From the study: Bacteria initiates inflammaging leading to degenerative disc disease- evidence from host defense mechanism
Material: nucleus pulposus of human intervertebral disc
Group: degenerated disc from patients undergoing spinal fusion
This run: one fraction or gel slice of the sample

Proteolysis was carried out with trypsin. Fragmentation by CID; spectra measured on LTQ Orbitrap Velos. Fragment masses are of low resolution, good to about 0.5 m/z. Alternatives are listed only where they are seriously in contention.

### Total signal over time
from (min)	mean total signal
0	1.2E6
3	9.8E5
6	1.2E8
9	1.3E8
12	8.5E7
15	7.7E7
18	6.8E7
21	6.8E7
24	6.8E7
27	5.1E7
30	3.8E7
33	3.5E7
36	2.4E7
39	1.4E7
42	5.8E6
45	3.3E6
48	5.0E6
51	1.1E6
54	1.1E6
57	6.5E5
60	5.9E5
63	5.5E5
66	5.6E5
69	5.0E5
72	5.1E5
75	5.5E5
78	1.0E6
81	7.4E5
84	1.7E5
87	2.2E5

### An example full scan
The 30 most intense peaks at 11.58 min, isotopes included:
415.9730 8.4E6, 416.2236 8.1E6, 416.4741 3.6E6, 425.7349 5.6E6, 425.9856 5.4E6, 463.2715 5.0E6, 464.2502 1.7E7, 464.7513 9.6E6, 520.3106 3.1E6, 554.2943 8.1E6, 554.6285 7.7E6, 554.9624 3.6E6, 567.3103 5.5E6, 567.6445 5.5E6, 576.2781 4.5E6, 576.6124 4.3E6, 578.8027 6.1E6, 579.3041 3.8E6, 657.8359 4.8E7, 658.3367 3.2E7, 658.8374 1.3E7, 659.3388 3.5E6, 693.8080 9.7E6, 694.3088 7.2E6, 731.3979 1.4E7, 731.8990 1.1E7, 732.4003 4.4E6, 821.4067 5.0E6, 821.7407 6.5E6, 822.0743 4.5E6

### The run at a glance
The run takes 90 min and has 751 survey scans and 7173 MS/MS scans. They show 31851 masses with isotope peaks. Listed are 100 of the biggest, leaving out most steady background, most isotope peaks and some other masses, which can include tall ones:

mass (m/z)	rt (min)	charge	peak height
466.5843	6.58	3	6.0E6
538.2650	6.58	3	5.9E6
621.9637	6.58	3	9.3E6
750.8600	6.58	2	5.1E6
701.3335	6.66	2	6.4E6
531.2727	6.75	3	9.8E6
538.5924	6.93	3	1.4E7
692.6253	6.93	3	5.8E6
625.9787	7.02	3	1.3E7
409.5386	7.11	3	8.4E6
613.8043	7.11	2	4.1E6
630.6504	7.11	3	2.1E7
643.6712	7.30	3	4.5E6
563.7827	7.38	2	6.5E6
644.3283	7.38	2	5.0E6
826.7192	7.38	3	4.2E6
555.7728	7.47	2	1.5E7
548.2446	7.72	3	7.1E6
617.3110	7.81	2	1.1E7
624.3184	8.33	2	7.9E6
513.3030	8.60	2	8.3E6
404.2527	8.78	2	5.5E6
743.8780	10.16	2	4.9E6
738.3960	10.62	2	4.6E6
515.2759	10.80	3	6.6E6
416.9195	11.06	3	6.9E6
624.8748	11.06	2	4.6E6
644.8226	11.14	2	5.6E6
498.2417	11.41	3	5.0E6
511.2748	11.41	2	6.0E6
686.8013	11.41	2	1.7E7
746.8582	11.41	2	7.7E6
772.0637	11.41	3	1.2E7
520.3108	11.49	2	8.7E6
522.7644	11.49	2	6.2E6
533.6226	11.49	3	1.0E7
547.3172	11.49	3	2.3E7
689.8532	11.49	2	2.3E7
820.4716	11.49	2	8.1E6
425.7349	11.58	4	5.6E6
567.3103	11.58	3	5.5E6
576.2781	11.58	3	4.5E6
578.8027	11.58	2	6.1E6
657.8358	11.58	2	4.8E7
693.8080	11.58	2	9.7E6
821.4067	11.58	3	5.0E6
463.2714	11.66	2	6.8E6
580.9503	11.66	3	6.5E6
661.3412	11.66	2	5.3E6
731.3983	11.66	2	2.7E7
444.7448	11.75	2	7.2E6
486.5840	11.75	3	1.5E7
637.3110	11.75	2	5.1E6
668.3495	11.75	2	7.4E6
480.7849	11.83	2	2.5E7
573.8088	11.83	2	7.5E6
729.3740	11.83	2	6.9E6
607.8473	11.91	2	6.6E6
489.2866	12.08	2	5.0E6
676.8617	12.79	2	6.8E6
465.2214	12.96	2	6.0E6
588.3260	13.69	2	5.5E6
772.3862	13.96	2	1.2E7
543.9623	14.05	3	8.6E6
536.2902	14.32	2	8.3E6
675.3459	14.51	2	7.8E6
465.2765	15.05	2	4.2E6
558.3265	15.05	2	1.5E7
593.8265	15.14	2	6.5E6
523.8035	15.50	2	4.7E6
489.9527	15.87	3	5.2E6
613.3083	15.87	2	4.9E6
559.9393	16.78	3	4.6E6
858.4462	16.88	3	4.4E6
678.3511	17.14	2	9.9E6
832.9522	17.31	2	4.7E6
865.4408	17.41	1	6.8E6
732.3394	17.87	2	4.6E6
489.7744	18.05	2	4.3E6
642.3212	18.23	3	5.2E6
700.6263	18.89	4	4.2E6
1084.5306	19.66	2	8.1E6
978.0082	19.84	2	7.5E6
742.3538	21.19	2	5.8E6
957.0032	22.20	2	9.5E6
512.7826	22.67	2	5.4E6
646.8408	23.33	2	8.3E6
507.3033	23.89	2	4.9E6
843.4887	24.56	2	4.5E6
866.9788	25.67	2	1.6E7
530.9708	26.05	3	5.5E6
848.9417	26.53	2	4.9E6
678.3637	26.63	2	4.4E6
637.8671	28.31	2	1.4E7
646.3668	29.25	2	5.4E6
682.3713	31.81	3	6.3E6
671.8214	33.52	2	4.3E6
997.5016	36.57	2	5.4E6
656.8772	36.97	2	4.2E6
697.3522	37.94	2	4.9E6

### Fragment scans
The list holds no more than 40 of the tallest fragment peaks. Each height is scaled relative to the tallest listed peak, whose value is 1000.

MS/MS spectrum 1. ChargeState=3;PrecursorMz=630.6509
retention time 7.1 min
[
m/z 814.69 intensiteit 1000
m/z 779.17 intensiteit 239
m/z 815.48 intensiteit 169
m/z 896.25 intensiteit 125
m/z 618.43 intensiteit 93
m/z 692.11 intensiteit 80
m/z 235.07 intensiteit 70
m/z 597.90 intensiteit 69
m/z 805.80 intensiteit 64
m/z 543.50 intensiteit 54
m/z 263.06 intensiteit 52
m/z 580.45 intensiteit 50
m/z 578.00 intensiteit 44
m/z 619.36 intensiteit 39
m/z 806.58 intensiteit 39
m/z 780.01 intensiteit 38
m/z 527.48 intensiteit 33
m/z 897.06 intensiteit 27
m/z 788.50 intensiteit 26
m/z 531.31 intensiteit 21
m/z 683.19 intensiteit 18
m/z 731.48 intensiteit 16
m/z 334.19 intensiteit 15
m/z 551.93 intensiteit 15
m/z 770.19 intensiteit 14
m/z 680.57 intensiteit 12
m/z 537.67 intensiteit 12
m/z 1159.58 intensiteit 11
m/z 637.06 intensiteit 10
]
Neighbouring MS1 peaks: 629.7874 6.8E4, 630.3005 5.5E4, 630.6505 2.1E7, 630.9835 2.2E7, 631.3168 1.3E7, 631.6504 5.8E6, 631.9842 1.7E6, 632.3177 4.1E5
Sequence: VYAC[+71.0371]EVTHQGLSSPVTK, probability 90%
Ion assignments: 235.07 [a2], 263.06 [b2], 334.19 [b3], 527.48 [y10++], 531.31 [y5], 578.00 [y11++], 580.45 [b10++], 597.90 [y16+++], 618.43 [y6], 692.11 [y13++], 731.48 [y7], 779.17 [y14++], 788.50 [y8], 814.69 [y15++], 896.25 [y16++], 1159.58 [b10]

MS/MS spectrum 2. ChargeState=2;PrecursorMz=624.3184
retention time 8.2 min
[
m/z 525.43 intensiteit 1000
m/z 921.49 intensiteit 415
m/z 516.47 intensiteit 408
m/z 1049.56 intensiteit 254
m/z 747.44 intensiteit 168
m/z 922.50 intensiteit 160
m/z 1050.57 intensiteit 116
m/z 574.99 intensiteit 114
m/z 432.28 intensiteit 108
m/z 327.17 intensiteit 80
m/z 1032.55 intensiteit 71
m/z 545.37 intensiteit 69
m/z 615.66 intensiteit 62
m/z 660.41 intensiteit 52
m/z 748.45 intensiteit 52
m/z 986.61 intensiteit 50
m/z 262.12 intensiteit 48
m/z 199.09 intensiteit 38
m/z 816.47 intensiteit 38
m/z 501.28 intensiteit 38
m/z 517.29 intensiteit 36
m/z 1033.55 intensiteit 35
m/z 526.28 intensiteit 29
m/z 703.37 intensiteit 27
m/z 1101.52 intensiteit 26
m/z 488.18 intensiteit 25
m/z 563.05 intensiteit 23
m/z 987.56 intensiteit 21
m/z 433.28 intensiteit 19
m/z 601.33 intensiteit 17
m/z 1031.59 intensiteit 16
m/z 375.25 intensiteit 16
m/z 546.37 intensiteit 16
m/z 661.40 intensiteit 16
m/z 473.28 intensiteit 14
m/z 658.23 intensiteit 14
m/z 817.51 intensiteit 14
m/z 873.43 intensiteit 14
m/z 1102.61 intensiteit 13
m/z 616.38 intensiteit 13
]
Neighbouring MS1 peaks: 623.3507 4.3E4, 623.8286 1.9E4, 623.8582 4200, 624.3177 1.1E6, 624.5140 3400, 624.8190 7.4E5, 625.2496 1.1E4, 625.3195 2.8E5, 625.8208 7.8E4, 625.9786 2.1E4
Sequence: VVQC[+71.0371]SDLGLDK, probability 90%
Ion assignments: 199.09 [b2], 262.12 [y2], 327.17 [b3], 375.25 [y3], 432.28 [y4], 433.28 [y4 13C], 501.28 [b4], 516.47 [y9-H2O++], 525.43 [y9++], 545.37 [y5], 546.37 [y5 13C], 574.99 [y10++], 660.41 [y6], 661.40 [y6 13C], 703.37 [b6], 747.44 [y7], 748.45 [y7 13C], 816.47 [b7], 817.51 [b7 13C], 873.43 [b8], 921.49 [y8], 922.50 [y8 13C], 986.61 [b9], 987.56 [b9 13C], 1032.55 [y9-NH3], 1033.55 [y9-NH3 13C], 1049.56 [y9], 1050.57 [y9 13C], 1101.52 [b10], 1102.61 [b10 13C]

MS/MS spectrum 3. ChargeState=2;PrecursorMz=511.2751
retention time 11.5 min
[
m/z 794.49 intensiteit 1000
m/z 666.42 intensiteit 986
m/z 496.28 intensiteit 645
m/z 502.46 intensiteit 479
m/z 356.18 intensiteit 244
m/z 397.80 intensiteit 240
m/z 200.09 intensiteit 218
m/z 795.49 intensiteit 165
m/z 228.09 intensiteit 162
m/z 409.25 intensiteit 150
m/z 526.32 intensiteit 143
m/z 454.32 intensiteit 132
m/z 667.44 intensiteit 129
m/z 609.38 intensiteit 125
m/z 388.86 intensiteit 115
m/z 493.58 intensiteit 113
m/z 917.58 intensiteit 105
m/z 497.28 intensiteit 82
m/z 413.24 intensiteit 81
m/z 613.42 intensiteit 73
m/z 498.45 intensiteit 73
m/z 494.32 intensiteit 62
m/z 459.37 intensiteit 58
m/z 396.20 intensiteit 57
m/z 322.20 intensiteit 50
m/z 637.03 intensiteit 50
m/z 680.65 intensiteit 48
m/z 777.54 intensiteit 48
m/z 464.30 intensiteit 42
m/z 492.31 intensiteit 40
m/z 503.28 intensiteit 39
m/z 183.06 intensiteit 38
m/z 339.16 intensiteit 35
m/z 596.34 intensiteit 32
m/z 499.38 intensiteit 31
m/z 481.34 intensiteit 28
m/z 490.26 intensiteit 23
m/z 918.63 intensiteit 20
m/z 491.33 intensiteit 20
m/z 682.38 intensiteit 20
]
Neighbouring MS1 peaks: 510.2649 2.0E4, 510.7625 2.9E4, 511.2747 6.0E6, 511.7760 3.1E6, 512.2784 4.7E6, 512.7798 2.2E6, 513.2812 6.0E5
Sequence: NLQGISSFR, probability 99%
Ion assignments: 200.09 [a2], 228.09 [b2], 322.20 [y2], 339.16 [b3-NH3], 356.18 [b3], 388.86 [y7-H2O++], 396.20 [b4-NH3], 397.80 [y7++], 409.25 [y3], 413.24 [b4], 454.32 [y8++], 496.28 [y4], 497.28 [y4 13C], 502.46 [precursor-H2O++], 526.32 [b5], 596.34 [b6-NH3], 609.38 [y5], 613.42 [b6], 666.42 [y6], 667.44 [y6 13C], 682.38 [b7-H2O], 777.54 [y7-NH3], 794.49 [y7], 795.49 [y7 13C]

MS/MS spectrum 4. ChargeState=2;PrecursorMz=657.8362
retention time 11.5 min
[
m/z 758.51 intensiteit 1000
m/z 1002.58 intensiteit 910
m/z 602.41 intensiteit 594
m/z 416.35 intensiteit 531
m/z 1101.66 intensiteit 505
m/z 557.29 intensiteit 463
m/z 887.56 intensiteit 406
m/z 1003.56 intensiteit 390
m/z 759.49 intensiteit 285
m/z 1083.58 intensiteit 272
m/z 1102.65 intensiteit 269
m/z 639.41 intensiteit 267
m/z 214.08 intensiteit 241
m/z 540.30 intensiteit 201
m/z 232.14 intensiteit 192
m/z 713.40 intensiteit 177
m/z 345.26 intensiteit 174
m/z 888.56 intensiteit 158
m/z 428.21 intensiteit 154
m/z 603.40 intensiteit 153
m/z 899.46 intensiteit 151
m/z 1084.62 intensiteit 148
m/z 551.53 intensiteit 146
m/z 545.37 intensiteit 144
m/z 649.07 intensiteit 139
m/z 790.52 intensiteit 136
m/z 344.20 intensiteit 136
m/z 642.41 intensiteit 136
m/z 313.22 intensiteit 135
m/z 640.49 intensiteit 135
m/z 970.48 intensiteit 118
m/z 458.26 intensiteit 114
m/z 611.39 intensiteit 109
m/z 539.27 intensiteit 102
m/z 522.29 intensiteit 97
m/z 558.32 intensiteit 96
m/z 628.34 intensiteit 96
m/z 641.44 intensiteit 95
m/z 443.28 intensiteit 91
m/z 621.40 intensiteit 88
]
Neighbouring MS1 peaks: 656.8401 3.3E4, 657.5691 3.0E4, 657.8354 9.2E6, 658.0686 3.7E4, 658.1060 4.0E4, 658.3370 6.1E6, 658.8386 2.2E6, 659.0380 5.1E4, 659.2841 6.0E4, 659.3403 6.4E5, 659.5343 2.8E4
Sequence: VNVDEVGGEALGR, probability 99%
Ion assignments: 214.08 [b2], 232.14 [y2], 313.22 [b3], 345.26 [y3], 416.35 [y4], 428.21 [b4], 539.27 [b5-H2O], 540.30 [b5-NH3], 545.37 [y5], 551.53 [y11++], 557.29 [b5], 558.32 [b5 13C], 602.41 [y6], 603.40 [y6 13C], 628.34 [a6], 639.41 [b6-NH3], 640.49 [b6-NH3 13C], 642.41 [y7-NH3], 649.07 [precursor-H2O++], 713.40 [b7], 758.51 [y8], 759.49 [y8 13C], 887.56 [y9], 888.56 [y9 13C], 899.46 [b9], 970.48 [b10], 1002.58 [y10], 1003.56 [y10 13C], 1083.58 [b11], 1101.66 [y11], 1102.65 [y11 13C]

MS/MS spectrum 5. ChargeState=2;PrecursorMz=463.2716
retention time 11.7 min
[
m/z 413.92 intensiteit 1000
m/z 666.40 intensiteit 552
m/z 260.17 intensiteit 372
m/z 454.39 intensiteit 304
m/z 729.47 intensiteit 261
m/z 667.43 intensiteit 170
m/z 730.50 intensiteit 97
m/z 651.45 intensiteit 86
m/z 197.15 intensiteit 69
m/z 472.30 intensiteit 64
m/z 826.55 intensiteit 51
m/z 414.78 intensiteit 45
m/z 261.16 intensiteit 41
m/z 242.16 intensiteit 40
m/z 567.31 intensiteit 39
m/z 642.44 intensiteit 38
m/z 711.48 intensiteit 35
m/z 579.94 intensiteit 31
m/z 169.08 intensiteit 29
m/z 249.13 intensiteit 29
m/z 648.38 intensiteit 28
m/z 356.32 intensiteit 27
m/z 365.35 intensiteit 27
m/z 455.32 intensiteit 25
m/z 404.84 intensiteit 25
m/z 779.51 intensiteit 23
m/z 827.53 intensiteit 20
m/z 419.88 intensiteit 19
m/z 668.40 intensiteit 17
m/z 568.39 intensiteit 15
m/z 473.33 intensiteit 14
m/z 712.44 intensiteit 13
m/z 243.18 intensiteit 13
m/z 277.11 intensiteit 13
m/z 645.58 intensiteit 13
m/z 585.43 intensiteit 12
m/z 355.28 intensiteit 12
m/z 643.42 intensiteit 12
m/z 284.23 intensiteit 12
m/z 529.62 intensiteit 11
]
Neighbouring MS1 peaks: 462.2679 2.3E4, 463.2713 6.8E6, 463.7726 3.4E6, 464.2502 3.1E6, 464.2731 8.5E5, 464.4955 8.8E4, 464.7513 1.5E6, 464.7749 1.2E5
Sequence: VPSGLPDLK, probability 99%
Ion assignments: 169.08 [a2], 197.15 [b2], 242.16 [y2-H2O], 260.17 [y2], 284.23 [b3], 356.32 [y7-H2O++], 365.35 [y7++], 404.84 [y8-H2O++], 413.92 [y8++], 472.30 [y4], 473.33 [y4 13C], 567.31 [y5-H2O], 642.44 [y6], 643.42 [y6 13C], 648.38 [b7-H2O], 666.40 [b7], 667.43 [b7 13C], 711.48 [y7-H2O], 729.47 [y7], 730.50 [y7 13C], 779.51 [b8], 826.55 [y8], 827.53 [y8 13C]

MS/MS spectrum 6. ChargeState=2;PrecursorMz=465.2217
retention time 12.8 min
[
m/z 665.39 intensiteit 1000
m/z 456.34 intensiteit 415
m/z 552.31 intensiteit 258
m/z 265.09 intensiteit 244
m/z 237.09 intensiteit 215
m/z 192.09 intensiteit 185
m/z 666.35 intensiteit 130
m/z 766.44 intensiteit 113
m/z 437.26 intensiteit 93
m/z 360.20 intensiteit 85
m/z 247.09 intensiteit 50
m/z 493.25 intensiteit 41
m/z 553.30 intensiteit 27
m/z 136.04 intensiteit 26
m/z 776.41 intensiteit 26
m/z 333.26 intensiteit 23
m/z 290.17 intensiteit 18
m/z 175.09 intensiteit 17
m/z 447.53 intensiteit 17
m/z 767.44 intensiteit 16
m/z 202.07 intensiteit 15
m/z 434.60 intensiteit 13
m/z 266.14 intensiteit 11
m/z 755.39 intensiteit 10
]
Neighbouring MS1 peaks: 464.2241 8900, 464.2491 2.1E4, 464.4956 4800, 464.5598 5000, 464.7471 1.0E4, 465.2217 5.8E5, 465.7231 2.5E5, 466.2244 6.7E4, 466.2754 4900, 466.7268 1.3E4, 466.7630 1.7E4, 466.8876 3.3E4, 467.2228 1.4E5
Sequence: YTLDFDR, probability 99%
Ion assignments: 175.09 [y1], 237.09 [a2], 247.09 [b2-H2O], 265.09 [b2], 290.17 [y2], 333.26 [y5++], 360.20 [b3-H2O], 437.26 [y3], 456.34 [precursor-H2O++], 493.25 [b4], 552.31 [y4], 553.30 [y4 13C], 665.39 [y5], 666.35 [y5 13C], 755.39 [b6], 766.44 [y6], 767.44 [y6 13C]

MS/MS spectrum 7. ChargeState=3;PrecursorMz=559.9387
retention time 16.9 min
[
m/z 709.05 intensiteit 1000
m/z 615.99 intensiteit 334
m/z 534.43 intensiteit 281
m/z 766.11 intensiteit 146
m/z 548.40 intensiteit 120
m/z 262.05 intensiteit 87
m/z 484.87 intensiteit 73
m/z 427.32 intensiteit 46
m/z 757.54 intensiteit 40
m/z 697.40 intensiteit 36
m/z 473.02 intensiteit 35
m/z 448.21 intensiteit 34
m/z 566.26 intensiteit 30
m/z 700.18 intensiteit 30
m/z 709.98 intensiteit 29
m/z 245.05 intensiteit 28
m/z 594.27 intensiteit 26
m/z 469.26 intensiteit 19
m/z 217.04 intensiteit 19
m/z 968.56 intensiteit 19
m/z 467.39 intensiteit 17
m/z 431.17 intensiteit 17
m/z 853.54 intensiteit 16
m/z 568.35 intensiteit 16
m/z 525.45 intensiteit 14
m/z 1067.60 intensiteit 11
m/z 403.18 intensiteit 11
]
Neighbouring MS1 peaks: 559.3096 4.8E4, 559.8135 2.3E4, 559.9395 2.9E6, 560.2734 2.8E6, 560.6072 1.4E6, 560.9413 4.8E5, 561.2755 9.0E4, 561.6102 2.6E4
Sequence: FNWYVDGVEVHNAK, probability 99%
Ion assignments: 245.05 [b2-NH3], 262.05 [b2], 427.32 [y8++], 448.21 [b3], 469.26 [y4], 473.02 [y12+++], 484.87 [y9++], 534.43 [y10++], 568.35 [y5], 594.27 [b4-NH3], 615.99 [y11++], 697.40 [y6], 709.05 [y12++], 766.11 [y13++], 853.54 [y8], 968.56 [y9], 1067.60 [y10]

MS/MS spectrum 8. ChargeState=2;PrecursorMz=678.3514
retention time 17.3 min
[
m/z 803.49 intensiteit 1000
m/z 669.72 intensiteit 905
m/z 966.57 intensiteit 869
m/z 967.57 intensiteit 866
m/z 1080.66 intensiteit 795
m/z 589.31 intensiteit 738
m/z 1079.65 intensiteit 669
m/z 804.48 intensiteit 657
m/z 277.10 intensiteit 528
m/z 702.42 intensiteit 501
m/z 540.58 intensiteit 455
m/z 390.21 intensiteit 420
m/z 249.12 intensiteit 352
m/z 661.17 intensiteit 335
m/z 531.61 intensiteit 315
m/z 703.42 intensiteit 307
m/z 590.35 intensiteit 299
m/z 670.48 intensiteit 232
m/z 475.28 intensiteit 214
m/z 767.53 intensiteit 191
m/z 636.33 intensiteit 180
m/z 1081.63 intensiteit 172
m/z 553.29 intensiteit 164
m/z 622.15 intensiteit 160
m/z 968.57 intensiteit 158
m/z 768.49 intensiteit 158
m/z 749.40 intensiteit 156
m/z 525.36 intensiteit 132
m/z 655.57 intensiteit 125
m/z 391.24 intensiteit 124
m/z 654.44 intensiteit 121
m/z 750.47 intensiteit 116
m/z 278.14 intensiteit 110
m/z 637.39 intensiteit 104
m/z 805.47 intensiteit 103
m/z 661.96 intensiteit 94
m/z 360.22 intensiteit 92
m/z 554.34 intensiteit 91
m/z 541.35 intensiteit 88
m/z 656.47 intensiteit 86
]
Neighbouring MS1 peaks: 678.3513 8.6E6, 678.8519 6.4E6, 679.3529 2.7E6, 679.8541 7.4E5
Sequence: IYLYTLNDNAR, probability 99%
Ion assignments: 249.12 [a2], 277.10 [b2], 360.22 [y3], 390.21 [b3], 391.24 [b3 13C], 475.28 [y4], 525.36 [a4], 540.58 [y9++], 553.29 [b4], 589.31 [y5], 590.35 [y5 13C], 622.15 [y10++], 636.33 [b5-H2O], 654.44 [b5], 669.72 [precursor-H2O++], 702.42 [y6], 749.40 [b6-H2O], 767.53 [b6], 803.49 [y7], 804.48 [y7 13C], 966.57 [y8], 1079.65 [y9]

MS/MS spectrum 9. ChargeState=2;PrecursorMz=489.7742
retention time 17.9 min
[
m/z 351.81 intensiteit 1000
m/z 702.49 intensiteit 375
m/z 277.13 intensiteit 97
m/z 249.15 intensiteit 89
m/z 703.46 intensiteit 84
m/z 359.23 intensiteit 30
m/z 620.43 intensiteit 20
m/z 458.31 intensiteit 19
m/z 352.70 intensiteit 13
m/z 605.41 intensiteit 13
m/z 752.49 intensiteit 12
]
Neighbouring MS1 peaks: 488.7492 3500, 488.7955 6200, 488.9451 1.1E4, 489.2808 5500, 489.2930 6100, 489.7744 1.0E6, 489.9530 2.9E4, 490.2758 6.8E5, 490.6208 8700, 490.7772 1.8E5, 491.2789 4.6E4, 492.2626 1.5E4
Sequence: YLPFVPSR, probability 99%
Ion assignments: 249.15 [a2], 277.13 [b2], 351.81 [y6++], 359.23 [y3], 458.31 [y4], 605.41 [y5], 620.43 [b5], 702.49 [y6], 703.46 [y6 13C]

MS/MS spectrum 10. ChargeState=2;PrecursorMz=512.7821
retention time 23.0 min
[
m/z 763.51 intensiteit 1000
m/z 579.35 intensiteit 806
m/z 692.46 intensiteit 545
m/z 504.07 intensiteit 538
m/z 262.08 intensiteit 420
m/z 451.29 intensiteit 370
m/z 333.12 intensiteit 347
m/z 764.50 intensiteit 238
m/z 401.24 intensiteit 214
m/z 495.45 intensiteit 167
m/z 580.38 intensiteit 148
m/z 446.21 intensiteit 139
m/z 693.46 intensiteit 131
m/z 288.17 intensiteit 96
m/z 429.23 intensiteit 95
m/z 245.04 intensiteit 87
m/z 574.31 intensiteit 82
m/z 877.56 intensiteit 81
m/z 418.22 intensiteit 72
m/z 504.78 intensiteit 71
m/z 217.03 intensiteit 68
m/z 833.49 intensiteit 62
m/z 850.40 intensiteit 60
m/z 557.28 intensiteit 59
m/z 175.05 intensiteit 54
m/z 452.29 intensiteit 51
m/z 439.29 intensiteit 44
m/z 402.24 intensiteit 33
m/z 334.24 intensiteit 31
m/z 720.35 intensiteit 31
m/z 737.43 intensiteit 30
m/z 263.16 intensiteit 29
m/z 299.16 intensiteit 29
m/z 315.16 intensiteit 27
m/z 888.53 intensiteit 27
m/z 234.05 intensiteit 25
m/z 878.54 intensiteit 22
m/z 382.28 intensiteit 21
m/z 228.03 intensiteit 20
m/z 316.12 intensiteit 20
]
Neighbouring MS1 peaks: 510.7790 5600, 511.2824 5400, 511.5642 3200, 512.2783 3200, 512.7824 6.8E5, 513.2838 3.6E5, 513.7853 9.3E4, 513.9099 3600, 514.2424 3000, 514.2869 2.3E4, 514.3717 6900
Sequence: FNALQYLR, probability 99%
Ion assignments: 175.05 [y1], 234.05 [a2], 245.04 [b2-NH3], 262.08 [b2], 288.17 [y2], 315.16 [b3-H2O], 333.12 [b3], 382.28 [y6++], 418.22 [a4], 429.23 [b4-NH3], 439.29 [y7++], 446.21 [b4], 451.29 [y3], 452.29 [y3 13C], 504.07 [precursor-H2O++], 557.28 [b5-NH3], 574.31 [b5], 579.35 [y4], 580.38 [y4 13C], 692.46 [y5], 693.46 [y5 13C], 720.35 [b6-NH3], 737.43 [b6], 763.51 [y6], 764.50 [y6 13C], 833.49 [b7-NH3], 850.40 [b7], 877.56 [y7], 878.54 [y7 13C]

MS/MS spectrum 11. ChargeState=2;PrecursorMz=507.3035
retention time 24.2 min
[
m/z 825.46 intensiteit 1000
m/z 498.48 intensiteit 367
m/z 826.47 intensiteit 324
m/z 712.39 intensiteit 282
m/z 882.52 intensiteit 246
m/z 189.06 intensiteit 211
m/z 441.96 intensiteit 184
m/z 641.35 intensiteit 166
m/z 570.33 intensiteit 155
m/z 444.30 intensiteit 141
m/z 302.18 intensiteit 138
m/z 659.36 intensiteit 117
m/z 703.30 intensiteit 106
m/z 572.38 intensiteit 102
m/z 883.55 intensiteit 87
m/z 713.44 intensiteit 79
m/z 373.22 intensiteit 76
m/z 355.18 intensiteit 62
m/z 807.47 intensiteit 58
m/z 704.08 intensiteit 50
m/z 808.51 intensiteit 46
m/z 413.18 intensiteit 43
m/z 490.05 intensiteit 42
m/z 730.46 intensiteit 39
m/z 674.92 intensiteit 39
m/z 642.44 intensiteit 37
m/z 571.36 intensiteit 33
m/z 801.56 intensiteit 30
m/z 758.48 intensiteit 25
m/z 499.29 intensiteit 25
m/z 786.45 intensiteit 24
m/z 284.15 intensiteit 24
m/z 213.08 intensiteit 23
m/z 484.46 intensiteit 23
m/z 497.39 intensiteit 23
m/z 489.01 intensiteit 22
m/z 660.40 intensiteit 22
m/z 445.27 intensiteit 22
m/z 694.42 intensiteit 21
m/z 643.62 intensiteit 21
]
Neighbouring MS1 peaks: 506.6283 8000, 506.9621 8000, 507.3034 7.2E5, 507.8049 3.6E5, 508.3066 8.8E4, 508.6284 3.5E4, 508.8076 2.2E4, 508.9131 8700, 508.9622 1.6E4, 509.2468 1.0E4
Sequence: LVAASQAALGL, probability 99%
Ion assignments: 189.06 [y2], 213.08 [b2], 302.18 [y3], 373.22 [y4], 444.30 [y5], 445.27 [y5 13C], 498.48 [precursor-H2O++], 570.33 [b6], 571.36 [b6 13C], 572.38 [y6], 641.35 [b7], 642.44 [b7 13C], 659.36 [y7], 660.40 [y7 13C], 694.42 [b8-H2O], 712.39 [b8], 730.46 [y8], 801.56 [y9], 807.47 [b9-H2O], 825.46 [b9], 826.47 [b9 13C], 882.52 [b10], 883.55 [b10 13C]

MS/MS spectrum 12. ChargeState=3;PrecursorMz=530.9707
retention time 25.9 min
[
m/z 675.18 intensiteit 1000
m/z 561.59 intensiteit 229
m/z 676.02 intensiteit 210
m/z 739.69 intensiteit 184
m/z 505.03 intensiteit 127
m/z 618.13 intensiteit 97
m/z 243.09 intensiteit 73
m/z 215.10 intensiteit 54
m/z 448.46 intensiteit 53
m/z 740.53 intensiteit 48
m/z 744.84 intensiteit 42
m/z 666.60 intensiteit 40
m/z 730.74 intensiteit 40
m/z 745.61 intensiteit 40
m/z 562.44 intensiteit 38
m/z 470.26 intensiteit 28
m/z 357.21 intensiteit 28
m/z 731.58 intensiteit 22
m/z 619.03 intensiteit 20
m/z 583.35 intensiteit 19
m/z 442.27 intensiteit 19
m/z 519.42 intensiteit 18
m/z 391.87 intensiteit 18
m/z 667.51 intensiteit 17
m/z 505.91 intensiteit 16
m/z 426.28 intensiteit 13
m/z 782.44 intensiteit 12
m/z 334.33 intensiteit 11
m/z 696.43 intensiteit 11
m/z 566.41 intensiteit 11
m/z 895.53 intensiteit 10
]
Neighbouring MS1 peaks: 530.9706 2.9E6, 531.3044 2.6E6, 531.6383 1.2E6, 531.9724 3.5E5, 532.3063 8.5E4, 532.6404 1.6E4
Sequence: LENLLLLDLQHNR, probability 99%
Ion assignments: 215.10 [a2], 243.09 [b2], 357.21 [b3], 448.46 [y7++], 470.26 [b4], 505.03 [y8++], 561.59 [y9++], 583.35 [b5], 618.13 [y10++], 675.18 [y11++], 696.43 [b6], 739.69 [y12++], 782.44 [y6], 895.53 [y7]

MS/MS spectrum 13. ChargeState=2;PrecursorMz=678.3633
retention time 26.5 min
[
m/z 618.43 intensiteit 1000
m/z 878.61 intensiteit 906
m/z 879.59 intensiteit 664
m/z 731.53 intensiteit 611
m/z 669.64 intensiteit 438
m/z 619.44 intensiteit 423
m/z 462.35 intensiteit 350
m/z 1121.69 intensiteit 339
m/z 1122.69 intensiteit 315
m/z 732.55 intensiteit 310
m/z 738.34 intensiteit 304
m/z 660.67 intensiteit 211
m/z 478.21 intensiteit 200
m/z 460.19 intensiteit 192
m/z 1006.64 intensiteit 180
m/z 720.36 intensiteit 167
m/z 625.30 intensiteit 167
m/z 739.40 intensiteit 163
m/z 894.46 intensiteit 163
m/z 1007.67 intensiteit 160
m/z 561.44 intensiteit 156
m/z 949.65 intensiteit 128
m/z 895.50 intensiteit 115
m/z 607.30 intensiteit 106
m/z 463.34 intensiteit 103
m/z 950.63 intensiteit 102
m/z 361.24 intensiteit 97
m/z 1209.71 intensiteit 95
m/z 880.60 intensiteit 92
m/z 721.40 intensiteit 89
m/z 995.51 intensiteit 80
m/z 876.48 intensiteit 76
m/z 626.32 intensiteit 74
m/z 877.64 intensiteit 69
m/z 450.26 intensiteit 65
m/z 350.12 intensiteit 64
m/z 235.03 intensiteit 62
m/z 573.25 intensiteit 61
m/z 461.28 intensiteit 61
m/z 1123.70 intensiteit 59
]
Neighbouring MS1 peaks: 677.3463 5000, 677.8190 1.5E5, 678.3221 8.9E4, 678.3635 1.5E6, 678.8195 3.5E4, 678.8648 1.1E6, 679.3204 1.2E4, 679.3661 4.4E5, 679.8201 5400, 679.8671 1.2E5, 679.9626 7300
Sequence: FSDGAFLGVTTLK, probability 99%
Ion assignments: 235.03 [b2], 350.12 [b3], 361.24 [y3], 450.26 [a5], 460.19 [b5-H2O], 461.28 [b5-H2O 13C], 462.35 [y4], 463.34 [y4 13C], 478.21 [b5], 561.44 [y5], 607.30 [b6-H2O], 618.43 [y6], 619.44 [y6 13C], 625.30 [b6], 626.32 [b6 13C], 669.64 [precursor-H2O++], 720.36 [b7-H2O], 721.40 [b7-H2O 13C], 731.53 [y7], 732.55 [y7 13C], 738.34 [b7], 739.40 [b7 13C], 876.48 [b9-H2O], 878.61 [y8], 894.46 [b9], 895.50 [b9 13C], 949.65 [y9], 995.51 [b10], 1006.64 [y10], 1121.69 [y11], 1209.71 [b12]

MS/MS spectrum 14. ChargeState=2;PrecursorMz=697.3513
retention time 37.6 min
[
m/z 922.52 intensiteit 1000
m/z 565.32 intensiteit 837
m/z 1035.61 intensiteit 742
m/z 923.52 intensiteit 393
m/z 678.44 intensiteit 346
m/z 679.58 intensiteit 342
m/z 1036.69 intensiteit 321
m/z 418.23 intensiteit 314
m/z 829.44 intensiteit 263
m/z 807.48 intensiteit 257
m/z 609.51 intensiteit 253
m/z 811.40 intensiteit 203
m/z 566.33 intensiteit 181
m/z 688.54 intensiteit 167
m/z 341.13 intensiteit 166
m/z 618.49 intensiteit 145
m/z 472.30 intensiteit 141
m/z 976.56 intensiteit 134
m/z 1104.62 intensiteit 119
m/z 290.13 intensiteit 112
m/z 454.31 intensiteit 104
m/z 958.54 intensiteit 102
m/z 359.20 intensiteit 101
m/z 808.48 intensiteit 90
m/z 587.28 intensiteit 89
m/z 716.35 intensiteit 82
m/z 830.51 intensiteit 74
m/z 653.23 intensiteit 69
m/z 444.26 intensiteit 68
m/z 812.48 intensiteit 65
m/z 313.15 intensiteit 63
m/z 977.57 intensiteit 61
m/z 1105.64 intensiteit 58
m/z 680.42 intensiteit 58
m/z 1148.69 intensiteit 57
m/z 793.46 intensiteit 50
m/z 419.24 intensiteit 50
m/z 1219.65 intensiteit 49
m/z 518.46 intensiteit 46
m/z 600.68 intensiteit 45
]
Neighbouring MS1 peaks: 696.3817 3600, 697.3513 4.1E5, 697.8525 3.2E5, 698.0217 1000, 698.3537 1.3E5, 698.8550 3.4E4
Sequence: ASSIIDELFQDR, probability 99%
Ion assignments: 290.13 [y2], 341.13 [b4-H2O], 359.20 [b4], 418.23 [y3], 419.24 [y3 13C], 444.26 [a5], 454.31 [b5-H2O], 472.30 [b5], 518.46 [y8++], 565.32 [y4], 566.33 [y4 13C], 587.28 [b6], 609.51 [y10-H2O++], 618.49 [y10++], 678.44 [y5], 688.54 [precursor-H2O++], 716.35 [b7], 807.48 [y6], 808.48 [y6 13C], 811.40 [b8-H2O], 829.44 [b8], 830.51 [b8 13C], 922.52 [y7], 923.52 [y7 13C], 958.54 [b9-H2O], 976.56 [b9], 977.57 [b9 13C], 1035.61 [y8], 1036.69 [y8 13C], 1104.62 [b10], 1105.64 [b10 13C], 1148.69 [y9], 1219.65 [b11]

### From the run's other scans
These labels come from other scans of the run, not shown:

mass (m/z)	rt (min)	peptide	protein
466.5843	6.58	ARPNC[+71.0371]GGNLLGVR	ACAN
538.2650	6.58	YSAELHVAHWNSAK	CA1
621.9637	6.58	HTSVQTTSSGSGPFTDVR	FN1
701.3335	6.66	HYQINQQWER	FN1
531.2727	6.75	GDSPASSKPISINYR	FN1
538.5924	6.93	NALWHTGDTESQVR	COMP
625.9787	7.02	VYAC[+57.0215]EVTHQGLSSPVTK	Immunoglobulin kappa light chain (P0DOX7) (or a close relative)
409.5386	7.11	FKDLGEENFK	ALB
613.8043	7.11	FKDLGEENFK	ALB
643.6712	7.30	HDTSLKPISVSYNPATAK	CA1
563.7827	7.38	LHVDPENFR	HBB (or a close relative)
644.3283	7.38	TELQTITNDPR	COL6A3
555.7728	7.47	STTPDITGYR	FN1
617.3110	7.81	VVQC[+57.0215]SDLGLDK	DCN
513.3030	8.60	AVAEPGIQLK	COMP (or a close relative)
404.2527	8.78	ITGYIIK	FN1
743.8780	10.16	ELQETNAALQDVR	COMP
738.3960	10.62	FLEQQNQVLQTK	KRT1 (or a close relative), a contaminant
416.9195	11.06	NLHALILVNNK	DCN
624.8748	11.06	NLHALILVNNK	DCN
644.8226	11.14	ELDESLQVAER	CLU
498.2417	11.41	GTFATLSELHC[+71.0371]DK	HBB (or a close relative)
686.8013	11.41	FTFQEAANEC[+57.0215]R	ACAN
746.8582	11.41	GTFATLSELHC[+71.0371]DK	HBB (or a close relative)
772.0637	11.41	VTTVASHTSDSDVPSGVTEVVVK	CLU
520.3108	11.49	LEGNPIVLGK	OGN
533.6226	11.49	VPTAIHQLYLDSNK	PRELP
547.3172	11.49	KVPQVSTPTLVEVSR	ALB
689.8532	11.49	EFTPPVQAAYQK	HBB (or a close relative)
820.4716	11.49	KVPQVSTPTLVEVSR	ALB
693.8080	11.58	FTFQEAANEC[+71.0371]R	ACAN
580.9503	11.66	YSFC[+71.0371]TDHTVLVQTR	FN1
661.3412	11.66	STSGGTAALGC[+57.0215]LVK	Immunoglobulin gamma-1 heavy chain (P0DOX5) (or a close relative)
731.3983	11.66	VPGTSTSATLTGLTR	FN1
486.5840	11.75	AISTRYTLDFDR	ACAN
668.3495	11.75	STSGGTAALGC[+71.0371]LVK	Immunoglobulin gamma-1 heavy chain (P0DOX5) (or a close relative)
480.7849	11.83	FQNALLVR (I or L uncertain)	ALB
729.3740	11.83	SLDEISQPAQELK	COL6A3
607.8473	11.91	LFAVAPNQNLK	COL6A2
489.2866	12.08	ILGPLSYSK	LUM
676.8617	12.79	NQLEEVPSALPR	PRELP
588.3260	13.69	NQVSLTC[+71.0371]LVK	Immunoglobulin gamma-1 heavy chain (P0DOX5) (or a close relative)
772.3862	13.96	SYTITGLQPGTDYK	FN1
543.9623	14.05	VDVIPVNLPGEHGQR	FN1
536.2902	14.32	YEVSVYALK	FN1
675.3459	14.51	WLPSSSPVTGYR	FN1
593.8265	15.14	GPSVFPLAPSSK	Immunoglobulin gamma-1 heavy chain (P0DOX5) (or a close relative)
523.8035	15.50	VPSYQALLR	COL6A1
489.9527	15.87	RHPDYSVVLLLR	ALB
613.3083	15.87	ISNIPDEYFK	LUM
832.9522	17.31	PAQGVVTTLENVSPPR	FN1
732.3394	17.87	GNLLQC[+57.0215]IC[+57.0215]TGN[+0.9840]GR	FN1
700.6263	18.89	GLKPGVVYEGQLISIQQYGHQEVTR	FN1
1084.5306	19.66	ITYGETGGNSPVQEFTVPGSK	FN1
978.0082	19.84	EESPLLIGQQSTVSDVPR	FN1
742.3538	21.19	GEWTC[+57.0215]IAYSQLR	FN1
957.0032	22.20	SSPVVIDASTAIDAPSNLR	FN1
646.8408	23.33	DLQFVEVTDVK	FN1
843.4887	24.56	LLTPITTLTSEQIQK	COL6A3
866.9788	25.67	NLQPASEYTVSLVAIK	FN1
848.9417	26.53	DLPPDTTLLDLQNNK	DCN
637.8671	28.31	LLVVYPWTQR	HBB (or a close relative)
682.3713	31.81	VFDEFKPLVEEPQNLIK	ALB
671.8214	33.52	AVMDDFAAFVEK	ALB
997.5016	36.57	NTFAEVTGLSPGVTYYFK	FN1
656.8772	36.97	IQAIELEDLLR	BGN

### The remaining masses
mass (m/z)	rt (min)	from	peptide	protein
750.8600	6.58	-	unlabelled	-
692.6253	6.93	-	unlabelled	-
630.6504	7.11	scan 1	VYAC[+71.0371]EVTHQGLSSPVTK	Immunoglobulin kappa light chain (P0DOX7) (or a close relative)
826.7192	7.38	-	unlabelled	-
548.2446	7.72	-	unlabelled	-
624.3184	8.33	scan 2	VVQC[+71.0371]SDLGLDK	DCN
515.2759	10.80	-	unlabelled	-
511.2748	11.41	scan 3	NLQGISSFR	COL6A2
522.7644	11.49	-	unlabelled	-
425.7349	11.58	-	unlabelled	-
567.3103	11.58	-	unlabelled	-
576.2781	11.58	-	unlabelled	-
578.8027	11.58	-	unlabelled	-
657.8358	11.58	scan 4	VNVDEVGGEALGR	HBB (or a close relative)
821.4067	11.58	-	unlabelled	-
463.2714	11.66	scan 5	VPSGLPDLK	BGN
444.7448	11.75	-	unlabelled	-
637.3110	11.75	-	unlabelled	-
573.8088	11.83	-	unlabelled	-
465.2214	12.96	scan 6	YTLDFDR	ACAN
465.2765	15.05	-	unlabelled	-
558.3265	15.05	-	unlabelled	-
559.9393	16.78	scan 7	FNWYVDGVEVHNAK	Immunoglobulin gamma-1 heavy chain (P0DOX5) (or a close relative)
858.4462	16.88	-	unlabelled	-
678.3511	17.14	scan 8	IYLYTLNDNAR	FN1
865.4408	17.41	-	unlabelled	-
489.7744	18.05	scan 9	YLPFVPSR	FMOD
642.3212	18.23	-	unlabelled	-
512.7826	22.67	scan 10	FNALQYLR	LUM
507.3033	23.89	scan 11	LVAASQAALGL	ALB
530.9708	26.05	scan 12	LENLLLLDLQHNR	PRELP
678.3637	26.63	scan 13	FSDGAFLGVTTLK	CHAD
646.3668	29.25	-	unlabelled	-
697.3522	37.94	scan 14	ASSIIDELFQDR	CLU

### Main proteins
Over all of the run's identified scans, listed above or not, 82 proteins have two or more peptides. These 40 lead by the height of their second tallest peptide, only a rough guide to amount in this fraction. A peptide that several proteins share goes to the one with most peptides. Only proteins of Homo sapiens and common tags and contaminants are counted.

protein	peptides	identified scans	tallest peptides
Albumin (ALB, P02768)	29	242	2.5E7 2.4E7 2.3E7
Hemoglobin subunit beta (HBB, P68871)	11	142	4.8E7 2.3E7 1.4E7
Fibronectin (FN1, P02751)	63	691	2.7E7 1.6E7 1.5E7
Aggrecan core protein (ACAN, P16112)	16	79	1.7E7 1.5E7 6.0E6
Decorin (DCN, P07585)	10	90	1.5E7 1.1E7 6.9E6
Prolargin (PRELP, P51888)	16	86	1.0E7 8.4E6 6.8E6
Cartilage oligomeric matrix protein (COMP, P49747)	13	52	1.4E7 8.3E6 4.9E6
Immunoglobulin gamma-1 heavy chain (P0DOX5) (or a close relative)	11	85	7.4E6 6.5E6 5.5E6
Collagen alpha-2(VI) chain (COL6A2, P12110)	11	35	6.6E6 6.0E6 4.1E6
Collagen alpha-3(VI) chain (COL6A3, P12111)	50	204	6.9E6 5.9E6 5.0E6
Clusterin (CLU, P10909)	12	50	1.2E7 5.6E6 4.9E6
Lumican (LUM, P51884)	11	78	5.4E6 5.0E6 4.9E6
Carbonic anhydrase 1 (CA1, P00915)	9	55	5.9E6 4.5E6 4.3E6
Mimecan (OGN, P20774)	6	16	8.7E6 4.5E6 3.9E6
Immunoglobulin kappa light chain (P0DOX7)	6	256	2.1E7 4.4E6 3.8E6
Biglycan (BGN, P21810)	11	67	6.8E6 4.2E6 2.1E6
Collagen alpha-1(VI) chain (COL6A1, P12109)	17	89	4.7E6 3.9E6 3.9E6
Hemoglobin subunit alpha (HBA1, P69905)	7	46	8.5E6 3.8E6 2.7E6
Chondroadherin (CHAD, O15335)	6	45	4.4E6 3.7E6 2.9E6
Haptoglobin (HP, P00738)	8	20	3.7E6 3.6E6 1.9E6
Keratin, type II cytoskeletal 1 (KRT1, P04264), a common contaminant	10	37	4.6E6 3.4E6 3.2E6
Serine protease HTRA1 (HTRA1, Q92743)	4	10	4.6E6 2.6E6 1.5E6
Lactadherin (MFGE8, Q08431)	9	27	2.5E6 2.4E6 1.6E6
Cartilage intermediate layer protein 1 (CILP, O75339)	13	34	2.1E6 1.9E6 1.8E6
Keratin, type I cytoskeletal 10 (KRT10, P13645), a common contaminant	10	18	1.9E6 1.8E6 1.8E6
Hyaluronan and proteoglycan link protein 1 (HAPLN1, P10915)	7	27	3.9E6 1.5E6 6.2E5
Trypsin (P00761, Sus scrofa), a common contaminant	6	15	1.9E7 1.4E6 5.3E5
Versican core protein (VCAN, P13611)	6	14	1.4E6 1.4E6 9.0E5
Fibromodulin (FMOD, Q06828)	4	23	4.3E6 1.3E6 8.1E5
Immunoglobulin kappa variable 3-20 (IGKV3-20, P01619)	3	7	1.9E6 1.3E6 1.3E6
Actin, cytoplasmic 2 (ACTG1, P63261) (or a close relative)	6	19	2.1E6 1.2E6 1.2E6
Immunoglobulin heavy constant alpha 1 (IGHA1, P01876)	3	10	1.4E6 1.2E6 6.8E5
Serotransferrin (TF, P02787)	12	36	1.5E6 1.1E6 9.8E5
Carbonic anhydrase 2 (CA2, P00918)	4	24	1.2E6 1.0E6 8.4E5
Proteoglycan 4 (PRG4, Q92954)	9	54	1.5E6 9.6E5 8.2E5
Complement C3 (C3, P01024)	27	54	9.9E5 9.4E5 8.4E5
Keratin, type I cytoskeletal 9 (KRT9, P35527), a common contaminant	9	20	1.7E6 9.1E5 7.5E5
Phosphoglycerate kinase 1 (PGK1, P00558)	7	17	9.2E5 8.9E5 5.1E5
Alpha-1-antitrypsin (SERPINA1, P01009)	6	17	1.9E6 8.5E5 8.1E5
Fibrinogen gamma chain (FGG, P02679)	4	14	8.5E5 7.9E5 7.9E5